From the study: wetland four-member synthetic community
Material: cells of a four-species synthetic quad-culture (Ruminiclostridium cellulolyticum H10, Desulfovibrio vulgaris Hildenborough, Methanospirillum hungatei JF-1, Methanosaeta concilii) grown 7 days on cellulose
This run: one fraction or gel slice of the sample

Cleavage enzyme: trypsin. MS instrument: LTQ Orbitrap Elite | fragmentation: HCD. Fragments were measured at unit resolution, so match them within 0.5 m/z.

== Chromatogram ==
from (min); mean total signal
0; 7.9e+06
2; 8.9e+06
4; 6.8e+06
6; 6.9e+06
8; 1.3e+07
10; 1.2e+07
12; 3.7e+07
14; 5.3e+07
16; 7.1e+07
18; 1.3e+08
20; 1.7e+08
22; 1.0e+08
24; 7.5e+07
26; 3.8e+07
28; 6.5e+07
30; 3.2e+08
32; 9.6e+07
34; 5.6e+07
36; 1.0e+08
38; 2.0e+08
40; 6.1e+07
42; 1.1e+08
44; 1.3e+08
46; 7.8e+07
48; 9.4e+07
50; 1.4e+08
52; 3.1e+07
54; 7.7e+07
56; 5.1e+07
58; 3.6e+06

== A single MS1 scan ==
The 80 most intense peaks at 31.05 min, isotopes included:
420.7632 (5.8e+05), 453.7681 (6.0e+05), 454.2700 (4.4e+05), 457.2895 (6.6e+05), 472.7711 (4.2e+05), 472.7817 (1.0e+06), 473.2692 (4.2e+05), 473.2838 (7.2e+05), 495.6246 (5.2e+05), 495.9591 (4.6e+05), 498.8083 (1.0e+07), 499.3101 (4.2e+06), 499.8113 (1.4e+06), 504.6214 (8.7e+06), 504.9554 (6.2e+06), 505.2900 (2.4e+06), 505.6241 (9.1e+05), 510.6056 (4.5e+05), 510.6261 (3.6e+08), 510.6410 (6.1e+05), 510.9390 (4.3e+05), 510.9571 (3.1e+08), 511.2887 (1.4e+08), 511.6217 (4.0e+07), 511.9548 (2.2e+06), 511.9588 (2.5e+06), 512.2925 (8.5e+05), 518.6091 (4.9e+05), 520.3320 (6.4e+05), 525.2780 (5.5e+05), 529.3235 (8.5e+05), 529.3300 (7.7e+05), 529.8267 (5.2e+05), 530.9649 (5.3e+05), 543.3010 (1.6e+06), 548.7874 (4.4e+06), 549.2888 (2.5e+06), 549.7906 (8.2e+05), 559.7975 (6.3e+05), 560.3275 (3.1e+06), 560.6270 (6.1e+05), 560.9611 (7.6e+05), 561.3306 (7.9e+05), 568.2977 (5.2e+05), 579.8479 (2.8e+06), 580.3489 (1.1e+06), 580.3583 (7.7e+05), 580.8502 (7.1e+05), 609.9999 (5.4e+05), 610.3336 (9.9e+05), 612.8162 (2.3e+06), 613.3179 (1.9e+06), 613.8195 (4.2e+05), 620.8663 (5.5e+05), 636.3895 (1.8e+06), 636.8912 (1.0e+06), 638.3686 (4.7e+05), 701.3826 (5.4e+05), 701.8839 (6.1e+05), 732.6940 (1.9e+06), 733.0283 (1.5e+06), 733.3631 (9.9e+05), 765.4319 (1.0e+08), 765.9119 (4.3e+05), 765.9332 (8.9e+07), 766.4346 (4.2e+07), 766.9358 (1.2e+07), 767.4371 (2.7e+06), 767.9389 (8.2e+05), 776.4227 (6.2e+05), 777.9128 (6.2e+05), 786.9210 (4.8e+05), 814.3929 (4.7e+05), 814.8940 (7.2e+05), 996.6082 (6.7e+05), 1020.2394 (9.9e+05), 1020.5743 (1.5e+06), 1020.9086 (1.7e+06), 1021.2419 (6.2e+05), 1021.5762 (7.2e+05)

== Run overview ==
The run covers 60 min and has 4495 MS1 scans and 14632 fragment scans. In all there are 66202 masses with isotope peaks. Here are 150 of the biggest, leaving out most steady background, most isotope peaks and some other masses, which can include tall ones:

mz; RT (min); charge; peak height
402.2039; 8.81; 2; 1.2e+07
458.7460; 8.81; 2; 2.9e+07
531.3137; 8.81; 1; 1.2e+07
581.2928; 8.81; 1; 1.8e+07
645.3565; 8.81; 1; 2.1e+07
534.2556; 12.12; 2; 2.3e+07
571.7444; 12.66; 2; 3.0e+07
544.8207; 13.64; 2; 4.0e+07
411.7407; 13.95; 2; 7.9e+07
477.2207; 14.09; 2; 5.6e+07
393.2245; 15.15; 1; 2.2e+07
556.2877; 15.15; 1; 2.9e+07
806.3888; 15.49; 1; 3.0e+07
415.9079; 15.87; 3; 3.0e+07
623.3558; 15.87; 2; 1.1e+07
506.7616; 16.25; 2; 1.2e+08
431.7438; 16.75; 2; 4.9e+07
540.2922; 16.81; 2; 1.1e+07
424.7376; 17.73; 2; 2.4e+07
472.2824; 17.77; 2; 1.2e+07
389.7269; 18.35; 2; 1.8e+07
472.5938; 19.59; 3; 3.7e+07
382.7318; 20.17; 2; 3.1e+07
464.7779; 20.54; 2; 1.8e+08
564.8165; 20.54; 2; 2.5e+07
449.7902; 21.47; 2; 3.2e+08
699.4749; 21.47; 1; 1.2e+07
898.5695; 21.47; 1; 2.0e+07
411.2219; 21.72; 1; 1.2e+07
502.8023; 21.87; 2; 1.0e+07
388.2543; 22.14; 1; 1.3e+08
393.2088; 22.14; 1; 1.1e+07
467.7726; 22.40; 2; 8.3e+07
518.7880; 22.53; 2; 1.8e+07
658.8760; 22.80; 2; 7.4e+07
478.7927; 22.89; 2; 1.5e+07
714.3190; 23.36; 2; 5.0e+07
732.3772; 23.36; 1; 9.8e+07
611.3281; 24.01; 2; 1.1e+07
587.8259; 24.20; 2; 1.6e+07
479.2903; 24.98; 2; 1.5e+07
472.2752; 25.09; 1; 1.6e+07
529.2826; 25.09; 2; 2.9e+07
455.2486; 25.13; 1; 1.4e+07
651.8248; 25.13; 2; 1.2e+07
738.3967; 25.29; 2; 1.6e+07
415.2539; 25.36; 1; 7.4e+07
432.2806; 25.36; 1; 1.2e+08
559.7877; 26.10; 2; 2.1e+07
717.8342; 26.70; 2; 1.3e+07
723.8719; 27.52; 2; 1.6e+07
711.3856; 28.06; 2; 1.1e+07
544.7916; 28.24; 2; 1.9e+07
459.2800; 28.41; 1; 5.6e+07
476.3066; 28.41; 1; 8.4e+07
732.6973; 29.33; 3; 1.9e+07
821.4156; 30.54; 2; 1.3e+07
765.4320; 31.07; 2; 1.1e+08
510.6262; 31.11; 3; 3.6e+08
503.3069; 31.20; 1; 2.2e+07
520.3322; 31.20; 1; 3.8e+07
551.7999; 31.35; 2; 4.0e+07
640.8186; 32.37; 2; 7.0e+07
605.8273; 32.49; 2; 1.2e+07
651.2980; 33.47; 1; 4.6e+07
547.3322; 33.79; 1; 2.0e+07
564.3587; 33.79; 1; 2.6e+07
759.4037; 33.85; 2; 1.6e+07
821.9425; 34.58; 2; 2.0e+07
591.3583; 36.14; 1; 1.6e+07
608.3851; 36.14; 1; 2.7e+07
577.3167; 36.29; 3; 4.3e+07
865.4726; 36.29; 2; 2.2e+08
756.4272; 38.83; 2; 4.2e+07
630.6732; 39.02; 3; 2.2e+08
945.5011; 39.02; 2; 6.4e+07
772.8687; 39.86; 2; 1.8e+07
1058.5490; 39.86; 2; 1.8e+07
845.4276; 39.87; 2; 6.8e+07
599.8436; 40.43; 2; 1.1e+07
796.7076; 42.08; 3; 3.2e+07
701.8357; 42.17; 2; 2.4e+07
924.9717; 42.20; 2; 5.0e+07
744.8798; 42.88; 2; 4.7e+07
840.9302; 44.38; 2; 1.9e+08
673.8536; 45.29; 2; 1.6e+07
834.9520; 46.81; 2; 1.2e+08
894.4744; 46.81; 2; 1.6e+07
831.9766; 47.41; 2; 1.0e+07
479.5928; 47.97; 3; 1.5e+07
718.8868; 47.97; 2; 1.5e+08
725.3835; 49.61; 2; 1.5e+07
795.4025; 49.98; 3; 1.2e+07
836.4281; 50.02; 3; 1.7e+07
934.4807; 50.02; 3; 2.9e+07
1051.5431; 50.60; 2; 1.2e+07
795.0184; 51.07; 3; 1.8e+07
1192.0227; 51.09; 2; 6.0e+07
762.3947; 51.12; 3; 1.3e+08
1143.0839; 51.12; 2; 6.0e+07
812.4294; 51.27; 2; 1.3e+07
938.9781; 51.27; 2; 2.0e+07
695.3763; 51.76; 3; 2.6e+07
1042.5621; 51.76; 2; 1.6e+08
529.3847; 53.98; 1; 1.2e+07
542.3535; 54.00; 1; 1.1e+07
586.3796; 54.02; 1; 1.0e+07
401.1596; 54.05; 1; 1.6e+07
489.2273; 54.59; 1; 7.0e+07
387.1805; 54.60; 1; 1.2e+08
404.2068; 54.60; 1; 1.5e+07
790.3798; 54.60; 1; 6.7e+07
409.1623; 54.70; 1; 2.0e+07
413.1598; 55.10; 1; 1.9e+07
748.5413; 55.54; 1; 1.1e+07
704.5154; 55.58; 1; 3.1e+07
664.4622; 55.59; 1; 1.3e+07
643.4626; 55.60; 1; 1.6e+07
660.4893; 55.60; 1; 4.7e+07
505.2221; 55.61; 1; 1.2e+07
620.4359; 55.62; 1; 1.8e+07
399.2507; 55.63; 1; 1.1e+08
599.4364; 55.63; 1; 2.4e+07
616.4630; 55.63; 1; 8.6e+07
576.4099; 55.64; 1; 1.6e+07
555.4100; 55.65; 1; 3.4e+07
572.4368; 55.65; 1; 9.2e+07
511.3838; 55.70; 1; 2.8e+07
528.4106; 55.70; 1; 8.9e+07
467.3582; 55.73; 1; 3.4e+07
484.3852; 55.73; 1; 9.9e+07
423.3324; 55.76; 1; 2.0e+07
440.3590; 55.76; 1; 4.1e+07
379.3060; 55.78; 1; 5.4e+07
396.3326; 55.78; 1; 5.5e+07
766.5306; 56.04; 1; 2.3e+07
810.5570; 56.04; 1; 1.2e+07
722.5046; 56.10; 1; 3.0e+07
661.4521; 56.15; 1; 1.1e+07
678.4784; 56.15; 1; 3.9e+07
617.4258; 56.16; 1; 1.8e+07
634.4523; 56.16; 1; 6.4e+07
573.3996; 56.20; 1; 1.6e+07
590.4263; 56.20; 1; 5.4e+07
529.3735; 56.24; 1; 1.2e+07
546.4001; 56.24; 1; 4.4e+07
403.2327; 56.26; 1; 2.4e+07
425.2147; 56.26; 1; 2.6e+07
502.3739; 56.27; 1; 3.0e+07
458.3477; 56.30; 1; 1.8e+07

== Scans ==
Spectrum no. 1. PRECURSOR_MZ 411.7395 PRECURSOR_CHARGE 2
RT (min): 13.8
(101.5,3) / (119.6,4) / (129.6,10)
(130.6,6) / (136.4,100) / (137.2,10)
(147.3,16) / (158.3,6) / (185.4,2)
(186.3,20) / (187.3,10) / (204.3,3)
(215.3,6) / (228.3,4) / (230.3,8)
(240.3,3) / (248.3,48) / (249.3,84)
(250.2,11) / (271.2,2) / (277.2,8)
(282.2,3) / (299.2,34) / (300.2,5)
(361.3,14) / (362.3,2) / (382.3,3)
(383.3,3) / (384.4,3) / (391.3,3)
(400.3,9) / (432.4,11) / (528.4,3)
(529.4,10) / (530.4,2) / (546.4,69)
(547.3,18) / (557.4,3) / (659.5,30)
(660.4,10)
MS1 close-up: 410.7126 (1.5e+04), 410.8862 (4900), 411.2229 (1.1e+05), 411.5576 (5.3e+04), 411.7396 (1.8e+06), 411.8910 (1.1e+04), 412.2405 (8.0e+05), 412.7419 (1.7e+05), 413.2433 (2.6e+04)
Match: YINAITK
Certainty: 99%
From: Uncharacterized protein (Ccel_0254, B8I561)
Fragment ions: y1 147.3, y2 248.3, a2 249.3, b2 277.2, y3 361.3, y3 13C 362.3, b3 391.3, y4 432.4, y5-18 528.4, y5-17 529.4, y5-17 13C 530.4, y5 546.4, y5 13C 547.3, b5-18 557.4, y6 659.5, y6 13C 660.4

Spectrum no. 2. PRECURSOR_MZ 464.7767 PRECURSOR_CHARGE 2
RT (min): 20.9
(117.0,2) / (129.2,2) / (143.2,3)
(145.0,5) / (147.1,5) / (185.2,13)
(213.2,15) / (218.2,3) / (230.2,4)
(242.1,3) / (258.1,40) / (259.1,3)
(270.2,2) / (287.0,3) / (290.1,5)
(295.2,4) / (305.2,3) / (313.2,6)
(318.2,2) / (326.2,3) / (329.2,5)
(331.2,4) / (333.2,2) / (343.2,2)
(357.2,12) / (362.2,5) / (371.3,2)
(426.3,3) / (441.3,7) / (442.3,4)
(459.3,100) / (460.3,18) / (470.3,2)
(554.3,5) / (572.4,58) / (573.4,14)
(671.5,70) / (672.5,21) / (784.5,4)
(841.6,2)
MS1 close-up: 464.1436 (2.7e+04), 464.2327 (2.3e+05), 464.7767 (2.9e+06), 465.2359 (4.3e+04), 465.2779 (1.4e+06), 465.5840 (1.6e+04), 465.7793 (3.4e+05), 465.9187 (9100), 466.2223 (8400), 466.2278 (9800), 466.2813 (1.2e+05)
Match: SGIVLPGSAK
Certainty: 99%
From: Co-chaperonin GroES (groES, B8I5V9)
Fragment ions: a2 117.0, y1-18 129.2, b2 145.0, y1 147.1, y2 218.2, b3 258.1, y3 305.2, a4 329.2, b4 357.2, y4 362.2, y5-18 441.3, y5 459.3, y5 13C 460.3, b5 470.3, y6-18 554.3, y6 572.4, y6 13C 573.4, y7 671.5, y7 13C 672.5, y8 784.5, y9 841.6

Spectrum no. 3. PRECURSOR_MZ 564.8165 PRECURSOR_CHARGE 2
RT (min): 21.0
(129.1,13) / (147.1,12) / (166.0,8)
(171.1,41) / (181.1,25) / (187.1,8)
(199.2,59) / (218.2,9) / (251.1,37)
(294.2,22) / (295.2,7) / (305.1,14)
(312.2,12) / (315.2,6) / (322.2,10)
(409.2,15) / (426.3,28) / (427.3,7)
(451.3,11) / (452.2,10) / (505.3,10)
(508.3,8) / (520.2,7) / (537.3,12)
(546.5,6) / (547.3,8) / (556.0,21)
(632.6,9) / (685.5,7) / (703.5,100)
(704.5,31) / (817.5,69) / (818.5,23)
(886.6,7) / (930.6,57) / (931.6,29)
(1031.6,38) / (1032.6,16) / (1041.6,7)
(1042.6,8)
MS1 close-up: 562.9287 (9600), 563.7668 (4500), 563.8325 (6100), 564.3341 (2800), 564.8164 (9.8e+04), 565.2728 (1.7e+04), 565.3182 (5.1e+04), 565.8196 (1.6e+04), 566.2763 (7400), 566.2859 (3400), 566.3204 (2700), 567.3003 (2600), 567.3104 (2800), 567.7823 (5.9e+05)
Match: PTINPTSISAK
Certainty: 99%
From: Cellulosome anchoring protein cohesin region (Ccel_0728, B8I7V0)
Fragment ions: y1-18 129.1, y1 147.1, a2 171.1, b2-18 181.1, b2 199.2, y2 218.2, b3-18 294.2, y3 305.1, b3 312.2, b4-17 409.2, b4 426.3, b4 13C 427.3, y5 505.3, parent-18(2+) 556.0, y7-18 685.5, y7 703.5, y7 13C 704.5, y8 817.5, y8 13C 818.5, y9 930.6, y9 13C 931.6, y10 1031.6, y10 13C 1032.6

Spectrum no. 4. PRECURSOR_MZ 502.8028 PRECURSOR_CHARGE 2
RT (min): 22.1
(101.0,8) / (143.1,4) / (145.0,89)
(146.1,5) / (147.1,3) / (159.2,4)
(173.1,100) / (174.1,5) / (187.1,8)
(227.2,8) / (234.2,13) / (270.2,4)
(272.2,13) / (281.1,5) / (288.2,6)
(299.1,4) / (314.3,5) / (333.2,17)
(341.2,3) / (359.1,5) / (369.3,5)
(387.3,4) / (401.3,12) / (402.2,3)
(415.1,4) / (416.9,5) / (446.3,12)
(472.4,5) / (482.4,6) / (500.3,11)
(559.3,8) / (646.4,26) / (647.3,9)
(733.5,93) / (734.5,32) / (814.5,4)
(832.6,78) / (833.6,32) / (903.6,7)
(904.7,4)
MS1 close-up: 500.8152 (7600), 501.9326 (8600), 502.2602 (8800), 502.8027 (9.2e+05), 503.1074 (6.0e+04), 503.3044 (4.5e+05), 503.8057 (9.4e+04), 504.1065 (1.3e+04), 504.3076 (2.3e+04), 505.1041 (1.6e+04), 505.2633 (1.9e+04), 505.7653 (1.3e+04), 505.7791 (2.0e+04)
Match: TAVSSIIVSK
Certainty: 99%
From: Aldehyde-alcohol dehydrogenase (Ccel_3198, B8I0G2)
Fragment ions: a2 145.0, b2 173.1, y2 234.2, b3 272.2, y3 333.2, b4-18 341.2, b4 359.1, y8(2+) 416.9, y4 446.3, y6 646.4, y6 13C 647.3, y7 733.5, y7 13C 734.5, y8-18 814.5, y8 832.6, y8 13C 833.6, y9 903.6, y9 13C 904.7

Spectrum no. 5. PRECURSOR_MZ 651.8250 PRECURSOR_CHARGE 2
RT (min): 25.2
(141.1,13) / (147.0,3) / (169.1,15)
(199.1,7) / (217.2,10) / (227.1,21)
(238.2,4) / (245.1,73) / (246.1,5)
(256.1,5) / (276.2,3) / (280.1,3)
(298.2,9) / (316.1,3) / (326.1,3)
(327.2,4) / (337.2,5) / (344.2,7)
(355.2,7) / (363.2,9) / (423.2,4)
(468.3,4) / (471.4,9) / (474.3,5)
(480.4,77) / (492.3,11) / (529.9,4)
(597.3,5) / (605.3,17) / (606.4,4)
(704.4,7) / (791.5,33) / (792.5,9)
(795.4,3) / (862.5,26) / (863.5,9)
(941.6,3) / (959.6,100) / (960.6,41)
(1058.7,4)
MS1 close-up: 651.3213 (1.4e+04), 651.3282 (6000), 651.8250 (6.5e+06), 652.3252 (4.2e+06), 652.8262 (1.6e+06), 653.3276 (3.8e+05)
Match: EDVPASVIESEK
Certainty: 99%
From: Elongation factor Ts (tsf, B8I6D3)
Fragment ions: y1 147.0, a2 217.2, b2-18 227.1, b2 245.1, y2 276.2, a3 316.1, b3-18 326.1, b3 344.2, y3 363.2, b4-18 423.2, y9-18(2+) 471.4, y4-18 474.3, y9(2+) 480.4, y4 492.3, y10(2+) 529.9, y5 605.3, y5 13C 606.4, y6 704.4, y7 791.5, y7 13C 792.5, y8 862.5, y8 13C 863.5, y9-18 941.6, y9 959.6, y9 13C 960.6, y10 1058.7

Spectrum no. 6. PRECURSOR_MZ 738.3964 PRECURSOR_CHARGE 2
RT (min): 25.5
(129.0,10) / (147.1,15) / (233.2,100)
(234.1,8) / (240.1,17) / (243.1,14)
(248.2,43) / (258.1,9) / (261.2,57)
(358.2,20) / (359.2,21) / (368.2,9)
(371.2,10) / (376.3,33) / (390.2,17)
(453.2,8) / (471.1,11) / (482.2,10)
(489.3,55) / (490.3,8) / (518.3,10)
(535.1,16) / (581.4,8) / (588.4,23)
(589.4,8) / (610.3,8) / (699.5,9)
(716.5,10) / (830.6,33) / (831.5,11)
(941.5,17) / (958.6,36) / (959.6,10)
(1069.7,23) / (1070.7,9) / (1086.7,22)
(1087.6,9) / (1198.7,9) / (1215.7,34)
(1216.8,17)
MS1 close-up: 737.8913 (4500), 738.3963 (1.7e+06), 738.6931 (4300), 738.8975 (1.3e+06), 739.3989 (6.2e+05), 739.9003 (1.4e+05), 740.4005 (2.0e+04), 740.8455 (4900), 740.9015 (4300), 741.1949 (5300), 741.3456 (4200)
Match: FLEQQNQVLQTK
Certainty: 99%
From: Keratin, type II cytoskeletal 1 (KRT1, P04264, Homo sapiens) (or a close relative), a common contaminant
Fragment ions: y1 147.1, a2 233.2, b2-18 243.1, y2 248.2, b2 261.2, y3-18 358.2, y3-17 or y6(2+) 359.2, y3 376.3, b3 390.2, y4 489.3, b4 518.3, y5 588.4, y5 13C 589.4, y6-17 699.5, y6 716.5, y7 830.6, y7 13C 831.5, y8-17 941.5, y8 958.6, y8 13C 959.6, y9-17 1069.7, y9-17 13C 1070.7, y9 1086.7, y9 13C 1087.6, y10-17 1198.7, y10 1215.7, y10 13C 1216.8

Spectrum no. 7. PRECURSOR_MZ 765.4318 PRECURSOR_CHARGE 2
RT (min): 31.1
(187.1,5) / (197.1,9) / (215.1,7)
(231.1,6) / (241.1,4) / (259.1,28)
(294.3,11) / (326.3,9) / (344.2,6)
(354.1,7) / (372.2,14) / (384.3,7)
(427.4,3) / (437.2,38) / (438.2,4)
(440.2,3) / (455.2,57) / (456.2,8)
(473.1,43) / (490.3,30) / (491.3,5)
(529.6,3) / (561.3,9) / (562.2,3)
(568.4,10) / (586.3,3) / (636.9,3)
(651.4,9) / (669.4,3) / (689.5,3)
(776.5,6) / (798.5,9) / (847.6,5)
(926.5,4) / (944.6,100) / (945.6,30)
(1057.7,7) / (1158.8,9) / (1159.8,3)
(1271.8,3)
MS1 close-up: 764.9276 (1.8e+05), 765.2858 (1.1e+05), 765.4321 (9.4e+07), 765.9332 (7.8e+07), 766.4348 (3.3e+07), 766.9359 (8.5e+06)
Match: EEITIPASKAPVFK
Certainty: 99%
From: Histone family protein DNA-binding protein (Ccel_2424, B8I5L8)
Fragment ions: a2 231.1, b2-18 241.1, b2 259.1, y2 294.3, a3 344.2, b3-18 354.1, b3 372.2, b4-18 455.2, y9(2+) or b4 473.1, y4 490.3, y4 13C 491.3, y10(2+) 529.6, y5 561.3, y5 13C 562.2, b5-18 568.4, b5 586.3, y6 689.5, y7 776.5, y8 847.6, y9-18 926.5, y9 944.6, y9 13C 945.6, y10 1057.7, y11 1158.8, y11 13C 1159.8, y12 1271.8

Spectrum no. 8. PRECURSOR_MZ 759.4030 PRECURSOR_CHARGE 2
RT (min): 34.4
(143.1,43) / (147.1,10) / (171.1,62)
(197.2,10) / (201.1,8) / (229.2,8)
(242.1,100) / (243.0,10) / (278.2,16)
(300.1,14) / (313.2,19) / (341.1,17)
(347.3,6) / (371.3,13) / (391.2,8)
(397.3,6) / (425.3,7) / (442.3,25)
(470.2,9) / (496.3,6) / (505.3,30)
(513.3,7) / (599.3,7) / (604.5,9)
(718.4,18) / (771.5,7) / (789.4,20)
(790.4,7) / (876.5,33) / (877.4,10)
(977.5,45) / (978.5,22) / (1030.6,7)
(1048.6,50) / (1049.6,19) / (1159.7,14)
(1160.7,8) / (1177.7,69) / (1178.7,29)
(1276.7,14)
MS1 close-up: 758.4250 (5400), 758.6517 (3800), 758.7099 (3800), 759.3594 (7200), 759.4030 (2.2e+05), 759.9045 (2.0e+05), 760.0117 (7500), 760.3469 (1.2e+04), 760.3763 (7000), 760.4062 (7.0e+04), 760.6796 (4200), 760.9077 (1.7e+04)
Match: GLAVEATSANVNIMK
Certainty: 99%
From: Large ribosomal subunit protein bL9 (rplI, B8I4B5)
Fragment ions: a2 143.1, y1 147.1, b2 171.1, b3 242.1, y2 278.2, a4 313.2, b4 341.1, y3 391.2, a5 442.3, b5 470.2, y4 505.3, a6 513.3, y5 604.5, y6 718.4, y7-18 771.5, y7 789.4, y7 13C 790.4, y8 876.5, y8 13C 877.4, y9 977.5, y9 13C 978.5, y10-18 1030.6, y10 1048.6, y10 13C 1049.6, y11 1177.7, y11 13C 1178.7, y12 1276.7

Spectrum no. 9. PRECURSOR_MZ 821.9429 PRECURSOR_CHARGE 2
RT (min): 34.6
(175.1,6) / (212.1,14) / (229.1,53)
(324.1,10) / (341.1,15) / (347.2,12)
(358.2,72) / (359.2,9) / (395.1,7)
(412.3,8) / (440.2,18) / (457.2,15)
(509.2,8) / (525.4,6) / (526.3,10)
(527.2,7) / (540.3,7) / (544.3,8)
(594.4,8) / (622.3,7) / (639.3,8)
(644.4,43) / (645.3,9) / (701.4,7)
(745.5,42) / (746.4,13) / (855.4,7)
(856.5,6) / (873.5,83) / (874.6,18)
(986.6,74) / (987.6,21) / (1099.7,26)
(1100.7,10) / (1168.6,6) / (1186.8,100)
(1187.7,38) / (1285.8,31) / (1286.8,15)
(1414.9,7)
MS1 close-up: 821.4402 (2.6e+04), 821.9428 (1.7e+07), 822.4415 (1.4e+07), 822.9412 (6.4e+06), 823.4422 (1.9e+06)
Match: NNEVSLLQTPTVATR
Certainty: 99%
From: cellulase (Ccel_1101, B8HZW0)
Fragment ions: y1 175.1, b2-17 212.1, b2 229.1, b3-17 341.1, y3 347.2, b3 358.2, b3 13C 359.2, b4-17 440.2, b4 457.2, b5-18 526.3, b5 544.3, b6-18 639.3, y6 644.4, y6 13C 645.3, y7 745.5, y7 13C 746.4, y8-18 855.4, y8 873.5, y8 13C 874.6, y9 986.6, y9 13C 987.6, y10 1099.7, y10 13C 1100.7, y11-18 1168.6, y11 1186.8, y11 13C 1187.7, y12 1285.8, y12 13C 1286.8, y13 1414.9

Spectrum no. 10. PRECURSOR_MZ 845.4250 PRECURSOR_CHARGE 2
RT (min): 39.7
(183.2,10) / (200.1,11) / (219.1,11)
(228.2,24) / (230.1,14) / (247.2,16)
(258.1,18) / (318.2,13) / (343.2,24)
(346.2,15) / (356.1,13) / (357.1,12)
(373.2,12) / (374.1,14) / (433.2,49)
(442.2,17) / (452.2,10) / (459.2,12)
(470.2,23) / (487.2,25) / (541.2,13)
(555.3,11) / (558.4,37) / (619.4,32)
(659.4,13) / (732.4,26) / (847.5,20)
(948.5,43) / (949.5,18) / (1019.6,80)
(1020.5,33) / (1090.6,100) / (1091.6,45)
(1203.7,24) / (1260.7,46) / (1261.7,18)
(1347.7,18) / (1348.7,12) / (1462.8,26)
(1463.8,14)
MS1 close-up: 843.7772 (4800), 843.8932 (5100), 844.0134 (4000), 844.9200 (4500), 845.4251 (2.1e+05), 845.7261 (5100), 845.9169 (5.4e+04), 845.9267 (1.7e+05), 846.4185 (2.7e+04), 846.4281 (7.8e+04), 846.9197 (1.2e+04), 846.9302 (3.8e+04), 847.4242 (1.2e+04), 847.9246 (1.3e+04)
Match: INDSGLAATDLWSAQK
Certainty: 99%
From: Major tropism determinant N-terminal domain-containing protein (Ccel_1095, B8HZV4)
Fragment ions: a2 200.1, b2 228.2, y2-17 258.1, b3 343.2, y3 346.2, y4 433.2, a5 459.2, b5-17 470.2, b5 487.2, y5 619.4, y6 732.4, y7 847.5, y8 948.5, y8 13C 949.5, y9 1019.6, y9 13C 1020.5, y10 1090.6, y10 13C 1091.6, y11 1203.7, y12 1260.7, y12 13C 1261.7, y13 1347.7, y13 13C 1348.7, y14 1462.8, y14 13C 1463.8

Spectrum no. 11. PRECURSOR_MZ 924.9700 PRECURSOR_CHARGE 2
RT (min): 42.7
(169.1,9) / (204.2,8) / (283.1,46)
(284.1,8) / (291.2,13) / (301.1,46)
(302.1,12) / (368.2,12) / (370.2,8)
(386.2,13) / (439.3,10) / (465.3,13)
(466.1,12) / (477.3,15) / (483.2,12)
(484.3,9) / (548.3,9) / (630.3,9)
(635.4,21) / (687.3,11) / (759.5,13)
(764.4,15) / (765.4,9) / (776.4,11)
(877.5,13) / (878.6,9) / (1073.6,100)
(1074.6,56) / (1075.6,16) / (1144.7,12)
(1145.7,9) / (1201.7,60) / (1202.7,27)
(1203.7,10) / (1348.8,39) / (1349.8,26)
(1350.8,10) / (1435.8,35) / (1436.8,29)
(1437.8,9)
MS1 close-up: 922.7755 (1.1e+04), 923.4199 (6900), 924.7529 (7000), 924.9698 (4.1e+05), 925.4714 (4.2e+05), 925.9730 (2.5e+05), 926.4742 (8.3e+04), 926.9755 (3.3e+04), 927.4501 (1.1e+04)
Match: EGNLSFGAPVLESASVSGK
Certainty: 99%
From: Large ribosomal subunit protein bL21 (rplU, B8I176)
Fragment ions: b2-18 169.1, y2 204.2, b3-18 283.1, y3 291.2, b3 301.1, a4 386.2, y9(2+) 439.3, y5 477.3, b5-18 483.2, y6 548.3, b6-18 630.3, y7 635.4, b7-18 687.3, b8-17 759.5, y8 764.4, y8 13C 765.4, b8 776.4, y9 877.5, y9 13C 878.6, y11 1073.6, y11 13C 1074.6, y12 1144.7, y12 13C 1145.7, y13 1201.7, y13 13C 1202.7, y14 1348.8, y14 13C 1349.8, y15 1435.8, y15 13C 1436.8

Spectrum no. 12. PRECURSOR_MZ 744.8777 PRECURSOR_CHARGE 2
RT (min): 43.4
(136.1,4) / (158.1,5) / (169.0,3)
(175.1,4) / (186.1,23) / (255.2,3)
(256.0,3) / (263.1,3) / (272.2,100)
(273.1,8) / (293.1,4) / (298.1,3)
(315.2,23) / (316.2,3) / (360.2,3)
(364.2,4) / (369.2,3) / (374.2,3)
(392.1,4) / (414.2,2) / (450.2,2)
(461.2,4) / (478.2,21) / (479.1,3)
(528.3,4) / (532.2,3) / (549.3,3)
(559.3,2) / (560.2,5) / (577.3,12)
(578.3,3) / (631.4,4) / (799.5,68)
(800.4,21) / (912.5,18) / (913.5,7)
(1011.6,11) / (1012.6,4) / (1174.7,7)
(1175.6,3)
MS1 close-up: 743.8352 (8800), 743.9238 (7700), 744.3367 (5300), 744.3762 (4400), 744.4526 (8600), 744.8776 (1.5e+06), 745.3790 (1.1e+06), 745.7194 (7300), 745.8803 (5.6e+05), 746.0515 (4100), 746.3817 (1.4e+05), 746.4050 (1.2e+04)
Match: NAEYVIPAPFDPR
Certainty: 99%
From: Malic protein NAD-binding (Ccel_0138, B8I4H2)
Fragment ions: Imm-Y 136.1, b2-17 169.0, y1 175.1, b2 186.1, y2-17 255.2, y2 272.2, b3-17 298.1, b3 315.2, y3-18 369.2, a4 450.2, b4-17 461.2, b4 478.2, b4 13C 479.1, a5 549.3, b5-18 559.3, b5-17 560.2, b5 577.3, b5 13C 578.3, y5 631.4, y7 799.5, y7 13C 800.4, y8 912.5, y8 13C 913.5, y9 1011.6, y9 13C 1012.6, y10 1174.7, y10 13C 1175.6

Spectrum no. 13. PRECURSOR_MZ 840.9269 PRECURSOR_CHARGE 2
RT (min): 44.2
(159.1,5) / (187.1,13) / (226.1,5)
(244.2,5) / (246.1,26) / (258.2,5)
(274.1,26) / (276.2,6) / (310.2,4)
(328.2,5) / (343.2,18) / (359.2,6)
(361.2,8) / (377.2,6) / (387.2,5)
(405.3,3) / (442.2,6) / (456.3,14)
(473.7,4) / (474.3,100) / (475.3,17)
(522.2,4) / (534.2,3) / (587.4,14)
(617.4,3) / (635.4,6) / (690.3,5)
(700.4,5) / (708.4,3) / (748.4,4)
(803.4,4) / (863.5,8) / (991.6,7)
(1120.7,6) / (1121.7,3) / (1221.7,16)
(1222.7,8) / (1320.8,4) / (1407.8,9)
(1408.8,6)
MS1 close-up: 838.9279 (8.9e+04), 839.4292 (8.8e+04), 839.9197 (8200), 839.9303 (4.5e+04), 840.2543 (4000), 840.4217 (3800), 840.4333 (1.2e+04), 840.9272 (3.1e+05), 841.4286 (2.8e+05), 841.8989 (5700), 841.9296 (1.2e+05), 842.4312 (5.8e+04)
Match: SWSVTEQYLIPTEK
Certainty: 99%
From: Endoglucanase F (celCCF, P37698)
Fragment ions: Imm-W 159.1, a2 246.1, y2-18 258.2, b2 274.1, y2 276.2, b3-18 343.2, y3-18 359.2, b3 361.2, y3 377.2, b4-18 442.2, y4-18 456.3, y4 474.3, y4 13C 475.3, y5 587.4, b6 690.3, y6 700.4, y7 863.5, y8 991.6, y9 1120.7, y9 13C 1121.7, y10 1221.7, y10 13C 1222.7, y11 1320.8, y12 1407.8, y12 13C 1408.8

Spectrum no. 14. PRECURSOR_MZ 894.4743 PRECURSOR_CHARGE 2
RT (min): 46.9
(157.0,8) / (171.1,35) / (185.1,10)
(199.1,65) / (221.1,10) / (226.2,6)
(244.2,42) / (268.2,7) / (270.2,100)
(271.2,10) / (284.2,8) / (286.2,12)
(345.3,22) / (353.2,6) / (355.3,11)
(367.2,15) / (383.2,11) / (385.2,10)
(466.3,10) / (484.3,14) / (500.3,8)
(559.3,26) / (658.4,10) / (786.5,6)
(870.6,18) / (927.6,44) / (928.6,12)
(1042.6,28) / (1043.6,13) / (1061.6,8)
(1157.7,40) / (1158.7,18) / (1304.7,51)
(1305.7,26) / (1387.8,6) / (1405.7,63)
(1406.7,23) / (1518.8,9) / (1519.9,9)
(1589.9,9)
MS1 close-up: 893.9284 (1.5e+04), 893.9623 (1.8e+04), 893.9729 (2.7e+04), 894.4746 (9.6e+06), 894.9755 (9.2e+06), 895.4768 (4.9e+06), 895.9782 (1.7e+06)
Match: VVALTFDDGPDVTLTPK
Certainty: 99%
From: cellulase (Ccel_0286, B8I593)
Fragment ions: a2 171.1, b2 199.1, y2-18 226.2, y2 244.2, b3 270.2, y3 345.3, a4 355.3, b4 383.2, b5-18 466.3, b5 484.3, y5 559.3, y6 658.4, y15-18(2+) 786.5, y8 870.6, y9 927.6, y9 13C 928.6, y10 1042.6, y10 13C 1043.6, y11 1157.7, y11 13C 1158.7, y12 1304.7, y12 13C 1305.7, y13-18 1387.8, y13 1405.7, y13 13C 1406.7, y14 1518.8, y14 13C 1519.9, y15 1589.9

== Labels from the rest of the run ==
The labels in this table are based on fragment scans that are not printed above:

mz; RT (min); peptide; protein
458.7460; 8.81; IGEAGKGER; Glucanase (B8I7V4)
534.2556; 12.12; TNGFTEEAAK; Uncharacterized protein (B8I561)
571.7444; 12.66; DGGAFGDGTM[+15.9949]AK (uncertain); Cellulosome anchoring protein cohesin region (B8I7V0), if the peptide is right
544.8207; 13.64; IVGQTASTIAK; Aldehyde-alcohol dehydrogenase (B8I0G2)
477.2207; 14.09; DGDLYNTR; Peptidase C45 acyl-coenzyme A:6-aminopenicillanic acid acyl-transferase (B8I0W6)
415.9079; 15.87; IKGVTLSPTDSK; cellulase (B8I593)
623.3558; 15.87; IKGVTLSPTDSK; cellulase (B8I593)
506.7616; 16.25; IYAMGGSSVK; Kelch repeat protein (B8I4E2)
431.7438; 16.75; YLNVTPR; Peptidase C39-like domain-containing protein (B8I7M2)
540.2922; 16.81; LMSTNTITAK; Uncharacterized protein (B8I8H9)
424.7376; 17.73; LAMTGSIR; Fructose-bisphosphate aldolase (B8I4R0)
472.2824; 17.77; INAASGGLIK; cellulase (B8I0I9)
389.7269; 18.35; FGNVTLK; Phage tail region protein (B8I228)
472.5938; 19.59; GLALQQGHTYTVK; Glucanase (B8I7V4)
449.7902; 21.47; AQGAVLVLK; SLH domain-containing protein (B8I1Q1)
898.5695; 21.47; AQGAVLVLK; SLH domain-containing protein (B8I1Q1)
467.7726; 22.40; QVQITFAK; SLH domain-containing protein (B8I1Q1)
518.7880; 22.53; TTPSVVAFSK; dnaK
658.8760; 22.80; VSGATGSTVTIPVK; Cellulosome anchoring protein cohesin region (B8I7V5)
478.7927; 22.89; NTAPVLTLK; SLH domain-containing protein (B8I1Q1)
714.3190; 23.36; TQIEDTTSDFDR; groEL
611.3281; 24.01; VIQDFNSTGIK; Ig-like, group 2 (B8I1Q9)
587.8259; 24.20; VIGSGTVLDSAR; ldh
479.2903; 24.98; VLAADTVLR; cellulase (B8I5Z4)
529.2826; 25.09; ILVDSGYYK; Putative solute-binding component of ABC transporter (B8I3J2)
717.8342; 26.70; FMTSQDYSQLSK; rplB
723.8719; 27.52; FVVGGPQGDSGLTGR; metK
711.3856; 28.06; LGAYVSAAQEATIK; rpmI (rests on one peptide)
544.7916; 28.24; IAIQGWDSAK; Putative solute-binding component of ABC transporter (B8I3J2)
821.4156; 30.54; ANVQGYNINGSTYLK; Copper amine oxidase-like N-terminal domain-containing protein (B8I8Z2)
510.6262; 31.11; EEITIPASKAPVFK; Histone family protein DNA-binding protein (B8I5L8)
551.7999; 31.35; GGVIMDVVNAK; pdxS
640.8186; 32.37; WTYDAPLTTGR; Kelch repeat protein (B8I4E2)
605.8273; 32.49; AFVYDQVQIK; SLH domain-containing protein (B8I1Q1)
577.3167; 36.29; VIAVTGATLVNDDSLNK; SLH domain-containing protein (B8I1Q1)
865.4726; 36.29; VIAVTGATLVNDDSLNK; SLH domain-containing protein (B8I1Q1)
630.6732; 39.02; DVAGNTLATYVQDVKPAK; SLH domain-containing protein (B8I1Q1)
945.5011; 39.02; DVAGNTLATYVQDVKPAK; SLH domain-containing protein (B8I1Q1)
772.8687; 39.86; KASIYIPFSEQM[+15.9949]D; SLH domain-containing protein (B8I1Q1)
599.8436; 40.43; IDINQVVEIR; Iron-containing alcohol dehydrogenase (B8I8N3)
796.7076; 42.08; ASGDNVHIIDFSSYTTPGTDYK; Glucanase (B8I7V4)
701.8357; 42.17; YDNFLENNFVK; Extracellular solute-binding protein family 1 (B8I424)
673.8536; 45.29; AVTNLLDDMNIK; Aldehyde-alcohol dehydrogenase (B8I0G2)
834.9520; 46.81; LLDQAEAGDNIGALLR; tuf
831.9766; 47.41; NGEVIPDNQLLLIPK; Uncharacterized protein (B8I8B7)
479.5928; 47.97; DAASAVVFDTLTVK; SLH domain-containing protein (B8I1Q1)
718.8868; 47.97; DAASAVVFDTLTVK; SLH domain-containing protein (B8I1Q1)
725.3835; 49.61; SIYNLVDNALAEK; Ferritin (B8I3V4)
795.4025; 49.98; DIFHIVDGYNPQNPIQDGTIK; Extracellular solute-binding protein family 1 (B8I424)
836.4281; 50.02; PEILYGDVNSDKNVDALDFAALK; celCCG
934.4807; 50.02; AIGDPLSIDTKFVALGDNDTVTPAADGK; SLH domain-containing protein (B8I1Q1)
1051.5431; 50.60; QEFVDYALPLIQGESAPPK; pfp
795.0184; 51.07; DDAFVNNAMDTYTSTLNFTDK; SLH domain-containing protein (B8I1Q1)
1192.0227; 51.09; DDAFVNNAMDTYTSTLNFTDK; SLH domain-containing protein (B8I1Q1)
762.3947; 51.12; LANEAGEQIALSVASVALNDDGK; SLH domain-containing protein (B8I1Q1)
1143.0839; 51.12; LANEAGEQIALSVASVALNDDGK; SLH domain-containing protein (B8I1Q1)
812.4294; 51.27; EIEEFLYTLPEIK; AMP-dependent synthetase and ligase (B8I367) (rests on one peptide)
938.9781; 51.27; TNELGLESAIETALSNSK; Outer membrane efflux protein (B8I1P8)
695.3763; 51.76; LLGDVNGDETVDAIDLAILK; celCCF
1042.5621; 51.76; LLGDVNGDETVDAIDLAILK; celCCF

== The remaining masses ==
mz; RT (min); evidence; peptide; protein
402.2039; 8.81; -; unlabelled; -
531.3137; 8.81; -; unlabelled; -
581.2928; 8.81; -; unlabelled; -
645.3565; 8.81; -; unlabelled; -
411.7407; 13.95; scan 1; YINAITK; Uncharacterized protein (B8I561)
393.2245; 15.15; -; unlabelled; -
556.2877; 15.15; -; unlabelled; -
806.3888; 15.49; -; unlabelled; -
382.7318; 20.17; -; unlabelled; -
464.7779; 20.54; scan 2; SGIVLPGSAK; groES
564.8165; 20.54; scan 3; PTINPTSISAK; Cellulosome anchoring protein cohesin region (B8I7V0)
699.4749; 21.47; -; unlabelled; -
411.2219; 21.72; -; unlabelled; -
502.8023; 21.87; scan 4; TAVSSIIVSK; Aldehyde-alcohol dehydrogenase (B8I0G2)
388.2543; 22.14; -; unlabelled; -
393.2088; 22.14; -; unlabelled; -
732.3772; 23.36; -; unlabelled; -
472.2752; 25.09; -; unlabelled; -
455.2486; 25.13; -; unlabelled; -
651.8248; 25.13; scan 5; EDVPASVIESEK; tsf
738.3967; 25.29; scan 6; FLEQQNQVLQTK; KRT1 of Homo sapiens (or a close relative), a contaminant
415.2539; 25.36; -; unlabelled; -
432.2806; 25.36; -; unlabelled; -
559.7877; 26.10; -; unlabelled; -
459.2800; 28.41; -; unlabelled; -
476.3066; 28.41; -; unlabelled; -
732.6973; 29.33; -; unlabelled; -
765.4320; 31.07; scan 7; EEITIPASKAPVFK; Histone family protein DNA-binding protein (B8I5L8)
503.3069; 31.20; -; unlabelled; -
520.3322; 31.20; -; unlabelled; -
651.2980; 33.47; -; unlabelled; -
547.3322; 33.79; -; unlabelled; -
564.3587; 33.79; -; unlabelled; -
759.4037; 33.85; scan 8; GLAVEATSANVNIMK; rplI
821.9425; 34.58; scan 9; NNEVSLLQTPTVATR; cellulase (B8HZW0)
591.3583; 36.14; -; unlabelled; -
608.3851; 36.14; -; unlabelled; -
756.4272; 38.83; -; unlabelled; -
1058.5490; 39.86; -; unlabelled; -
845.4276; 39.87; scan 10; INDSGLAATDLWSAQK; Major tropism determinant N-terminal domain-containing protein (B8HZV4)
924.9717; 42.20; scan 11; EGNLSFGAPVLESASVSGK; rplU
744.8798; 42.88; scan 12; NAEYVIPAPFDPR; Malic protein NAD-binding (B8I4H2)
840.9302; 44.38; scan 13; SWSVTEQYLIPTEK; celCCF
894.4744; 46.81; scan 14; VVALTFDDGPDVTLTPK; cellulase (B8I593)
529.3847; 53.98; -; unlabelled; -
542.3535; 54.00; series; probably a PEG-type polymer or detergent, one of a series with steps of C2H4O; -
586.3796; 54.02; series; probably a PEG-type polymer or detergent, one of a series with steps of C2H4O; -
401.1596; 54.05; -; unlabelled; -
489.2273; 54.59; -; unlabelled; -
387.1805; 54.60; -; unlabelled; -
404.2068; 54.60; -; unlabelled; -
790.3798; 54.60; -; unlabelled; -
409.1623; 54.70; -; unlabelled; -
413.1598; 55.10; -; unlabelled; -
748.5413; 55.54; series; probably a PEG-type polymer or detergent, one of a series with steps of C2H4O; -
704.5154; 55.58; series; probably a PEG-type polymer or detergent, one of a series with steps of C2H4O; -
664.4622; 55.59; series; probably a PEG-type polymer or detergent, one of a series with steps of C2H4O; -
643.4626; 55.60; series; probably a PEG-type polymer or detergent, one of a series with steps of C2H4O; -
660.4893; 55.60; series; probably a PEG-type polymer or detergent, one of a series with steps of C2H4O; -
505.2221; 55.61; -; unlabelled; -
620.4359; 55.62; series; probably a PEG-type polymer or detergent, one of a series with steps of C2H4O; -
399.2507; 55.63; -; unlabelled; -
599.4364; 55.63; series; probably a PEG-type polymer or detergent, one of a series with steps of C2H4O; -
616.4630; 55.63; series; probably a PEG-type polymer or detergent, one of a series with steps of C2H4O; -
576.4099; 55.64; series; probably a PEG-type polymer or detergent, one of a series with steps of C2H4O; -
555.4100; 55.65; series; probably a PEG-type polymer or detergent, one of a series with steps of C2H4O; -
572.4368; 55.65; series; probably a PEG-type polymer or detergent, one of a series with steps of C2H4O; -
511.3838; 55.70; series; probably a PEG-type polymer or detergent, one of a series with steps of C2H4O; -
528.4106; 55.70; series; probably a PEG-type polymer or detergent, one of a series with steps of C2H4O; -
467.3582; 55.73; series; probably a PEG-type polymer or detergent, one of a series with steps of C2H4O; -
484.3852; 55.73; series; probably a PEG-type polymer or detergent, one of a series with steps of C2H4O; -
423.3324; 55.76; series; probably a PEG-type polymer or detergent, one of a series with steps of C2H4O; -
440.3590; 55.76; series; probably a PEG-type polymer or detergent, one of a series with steps of C2H4O; -
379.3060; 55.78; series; probably a PEG-type polymer or detergent, one of a series with steps of C2H4O; -
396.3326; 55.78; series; probably a PEG-type polymer or detergent, one of a series with steps of C2H4O; -
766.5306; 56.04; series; probably a PEG-type polymer or detergent, one of a series with steps of C2H4O; -
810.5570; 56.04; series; probably a PEG-type polymer or detergent, one of a series with steps of C2H4O; -
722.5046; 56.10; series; probably a PEG-type polymer or detergent, one of a series with steps of C2H4O; -
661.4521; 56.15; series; probably a PEG-type polymer or detergent, one of a series with steps of C2H4O; -
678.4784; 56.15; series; probably a PEG-type polymer or detergent, one of a series with steps of C2H4O; -
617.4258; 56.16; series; probably a PEG-type polymer or detergent, one of a series with steps of C2H4O; -
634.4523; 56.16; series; probably a PEG-type polymer or detergent, one of a series with steps of C2H4O; -
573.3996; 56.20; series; probably a PEG-type polymer or detergent, one of a series with steps of C2H4O; -
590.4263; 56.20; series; probably a PEG-type polymer or detergent, one of a series with steps of C2H4O; -
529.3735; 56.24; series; probably a PEG-type polymer or detergent, one of a series with steps of C2H4O; -
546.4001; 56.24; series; probably a PEG-type polymer or detergent, one of a series with steps of C2H4O; -
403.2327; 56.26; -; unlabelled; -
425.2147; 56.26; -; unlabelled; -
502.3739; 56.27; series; probably a PEG-type polymer or detergent, one of a series with steps of C2H4O; -
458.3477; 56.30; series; probably a PEG-type polymer or detergent, one of a series with steps of C2H4O; -

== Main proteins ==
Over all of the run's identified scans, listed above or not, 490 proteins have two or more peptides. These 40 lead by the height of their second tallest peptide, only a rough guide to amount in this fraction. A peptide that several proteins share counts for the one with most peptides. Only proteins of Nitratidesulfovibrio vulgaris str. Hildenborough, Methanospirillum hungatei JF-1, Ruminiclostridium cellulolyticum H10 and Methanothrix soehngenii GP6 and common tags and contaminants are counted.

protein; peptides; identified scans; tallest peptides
SLH domain-containing protein (Ccel_3398, B8I1Q1); 93; 436; 3.2e+08 2.2e+08 2.2e+08
Endoglucanase F (celCCF, P37698); 36; 195; 1.9e+08 1.6e+08 7.0e+06
Elongation factor Tu (tuf, B8I5N8); 19; 80; 1.8e+08 1.2e+08 6.0e+06
Kelch repeat protein (Ccel_0108, B8I4E2); 20; 135; 1.2e+08 7.0e+07 6.2e+06
Glucanase (Ccel_0732, B8I7V4); 64; 337; 3.7e+07 3.2e+07 2.9e+07
Cellulosome anchoring protein cohesin region (Ccel_0728, B8I7V0); 43; 115; 3.0e+07 2.5e+07 9.6e+06
Uncharacterized protein (Ccel_0254, B8I561); 18; 36; 7.9e+07 2.3e+07 1.4e+06
Putative solute-binding component of ABC transporter (Ccel_1987, B8I3J2); 11; 36; 2.9e+07 1.9e+07 5.7e+06
Aldehyde-alcohol dehydrogenase (Ccel_3198, B8I0G2); 21; 136; 4.0e+07 1.6e+07 1.0e+07
cellulase (Ccel_0286, B8I593); 16; 46; 3.0e+07 1.6e+07 2.2e+06
Keratin, type II cytoskeletal 1 (KRT1, P04264, Homo sapiens), a common contaminant; 8; 22; 1.6e+07 1.4e+07 3.6e+06
Extracellular solute-binding protein family 1 (Ccel_2112, B8I424); 33; 140; 2.4e+07 1.2e+07 5.7e+06
Fructose-bisphosphate aldolase (Ccel_2222, B8I4R0); 13; 92; 2.4e+07 1.0e+07 8.4e+05
Ketol-acid reductoisomerase (NADP(+)) (ilvC, B8I1T8); 9; 27; 1.0e+07 1.0e+07 8.3e+06
Xylose isomerase domain protein TIM barrel (Ccel_0500, B8I6J0); 2; 9; 8.2e+06 8.0e+06
Histone family protein DNA-binding protein (Ccel_2424, B8I5L8); 10; 106; 3.6e+08 7.4e+06 2.8e+06
S-adenosylmethionine synthase (metK, B8I4C1); 6; 22; 1.6e+07 7.4e+06 2.5e+06
DivIVA family protein (Ccel_2210, B8I4P8); 6; 14; 7.4e+06 6.9e+06 4.8e+05
Peptidase M16 domain protein (Ccel_2447, B8I611); 14; 35; 6.9e+06 6.6e+06 4.1e+06
Uncharacterized protein (Ccel_0835, B8I8H9); 20; 62; 1.1e+07 6.4e+06 5.9e+06
Iron-containing alcohol dehydrogenase (Ccel_0894, B8I8N3); 3; 24; 1.1e+07 5.4e+06 3.8e+04
Aldose 1-epimerase (Ccel_1431, B8I1I7); 5; 12; 9.0e+06 5.4e+06 5.2e+06
Endo-1,4-beta-xylanase (Ccel_0750, B8I7X1); 15; 143; 6.1e+06 5.2e+06 4.3e+06
Peptidase S74 domain-containing protein (Ccel_1519, B8I245); 9; 24; 7.0e+06 5.1e+06 9.2e+05
Elongation factor Ts (tsf, B8I6D3); 9; 47; 1.2e+07 4.6e+06 4.7e+05
Endoglucanase G (celCCG, P37700); 13; 32; 1.7e+07 4.5e+06 2.1e+05
cellulase (Ccel_0428, B8I5Z4); 19; 43; 1.5e+07 4.2e+06 2.5e+06
Pyridoxal 5'-phosphate synthase subunit PdxS (pdxS, B8I363); 3; 23; 4.0e+07 4.1e+06 8.1e+04
Peptidase C45 acyl-coenzyme A:6-aminopenicillanic acid acyl-transferase (Ccel_3232, B8I0W6); 12; 33; 5.6e+07 3.8e+06 1.9e+06
cellulase (Ccel_1101, B8HZW0); 9; 38; 2.0e+07 3.4e+06 6.6e+05
Glyceraldehyde-3-phosphate dehydrogenase (Ccel_2275, B8I4V8); 5; 12; 5.2e+06 3.4e+06 4.4e+05
Cysteine synthase (Ccel_3186, B8I0F0); 7; 18; 3.2e+06 3.2e+06 2.9e+06
Xylose isomerase (xylA, B8I1T2); 7; 18; 8.9e+06 3.1e+06 2.7e+06
Transcription activator effector binding (Ccel_3263, B8I0Z6); 14; 59; 8.6e+06 2.8e+06 7.4e+05
Bifunctional purine biosynthesis protein PurH (purH, B8I490); 6; 18; 4.9e+06 2.8e+06 5.7e+04
Propeptide PepSY amd peptidase M4 (Ccel_1339, B8I195); 7; 18; 4.8e+06 2.6e+06 6.6e+05
Glucanase (Ccel_0734, B8I7V6); 7; 28; 2.5e+06 2.5e+06 2.0e+06
cellulase (Ccel_2442, B8I606); 12; 39; 6.3e+06 2.4e+06 1.0e+06
OmpA family protein (DVU_1422, Q72C62, Nitratidesulfovibrio vulgaris); 5; 11; 5.5e+06 2.3e+06 4.6e+05
Type 3a cellulose-binding domain protein (Ccel_1491, B8I218); 19; 44; 2.7e+06 2.1e+06 1.8e+06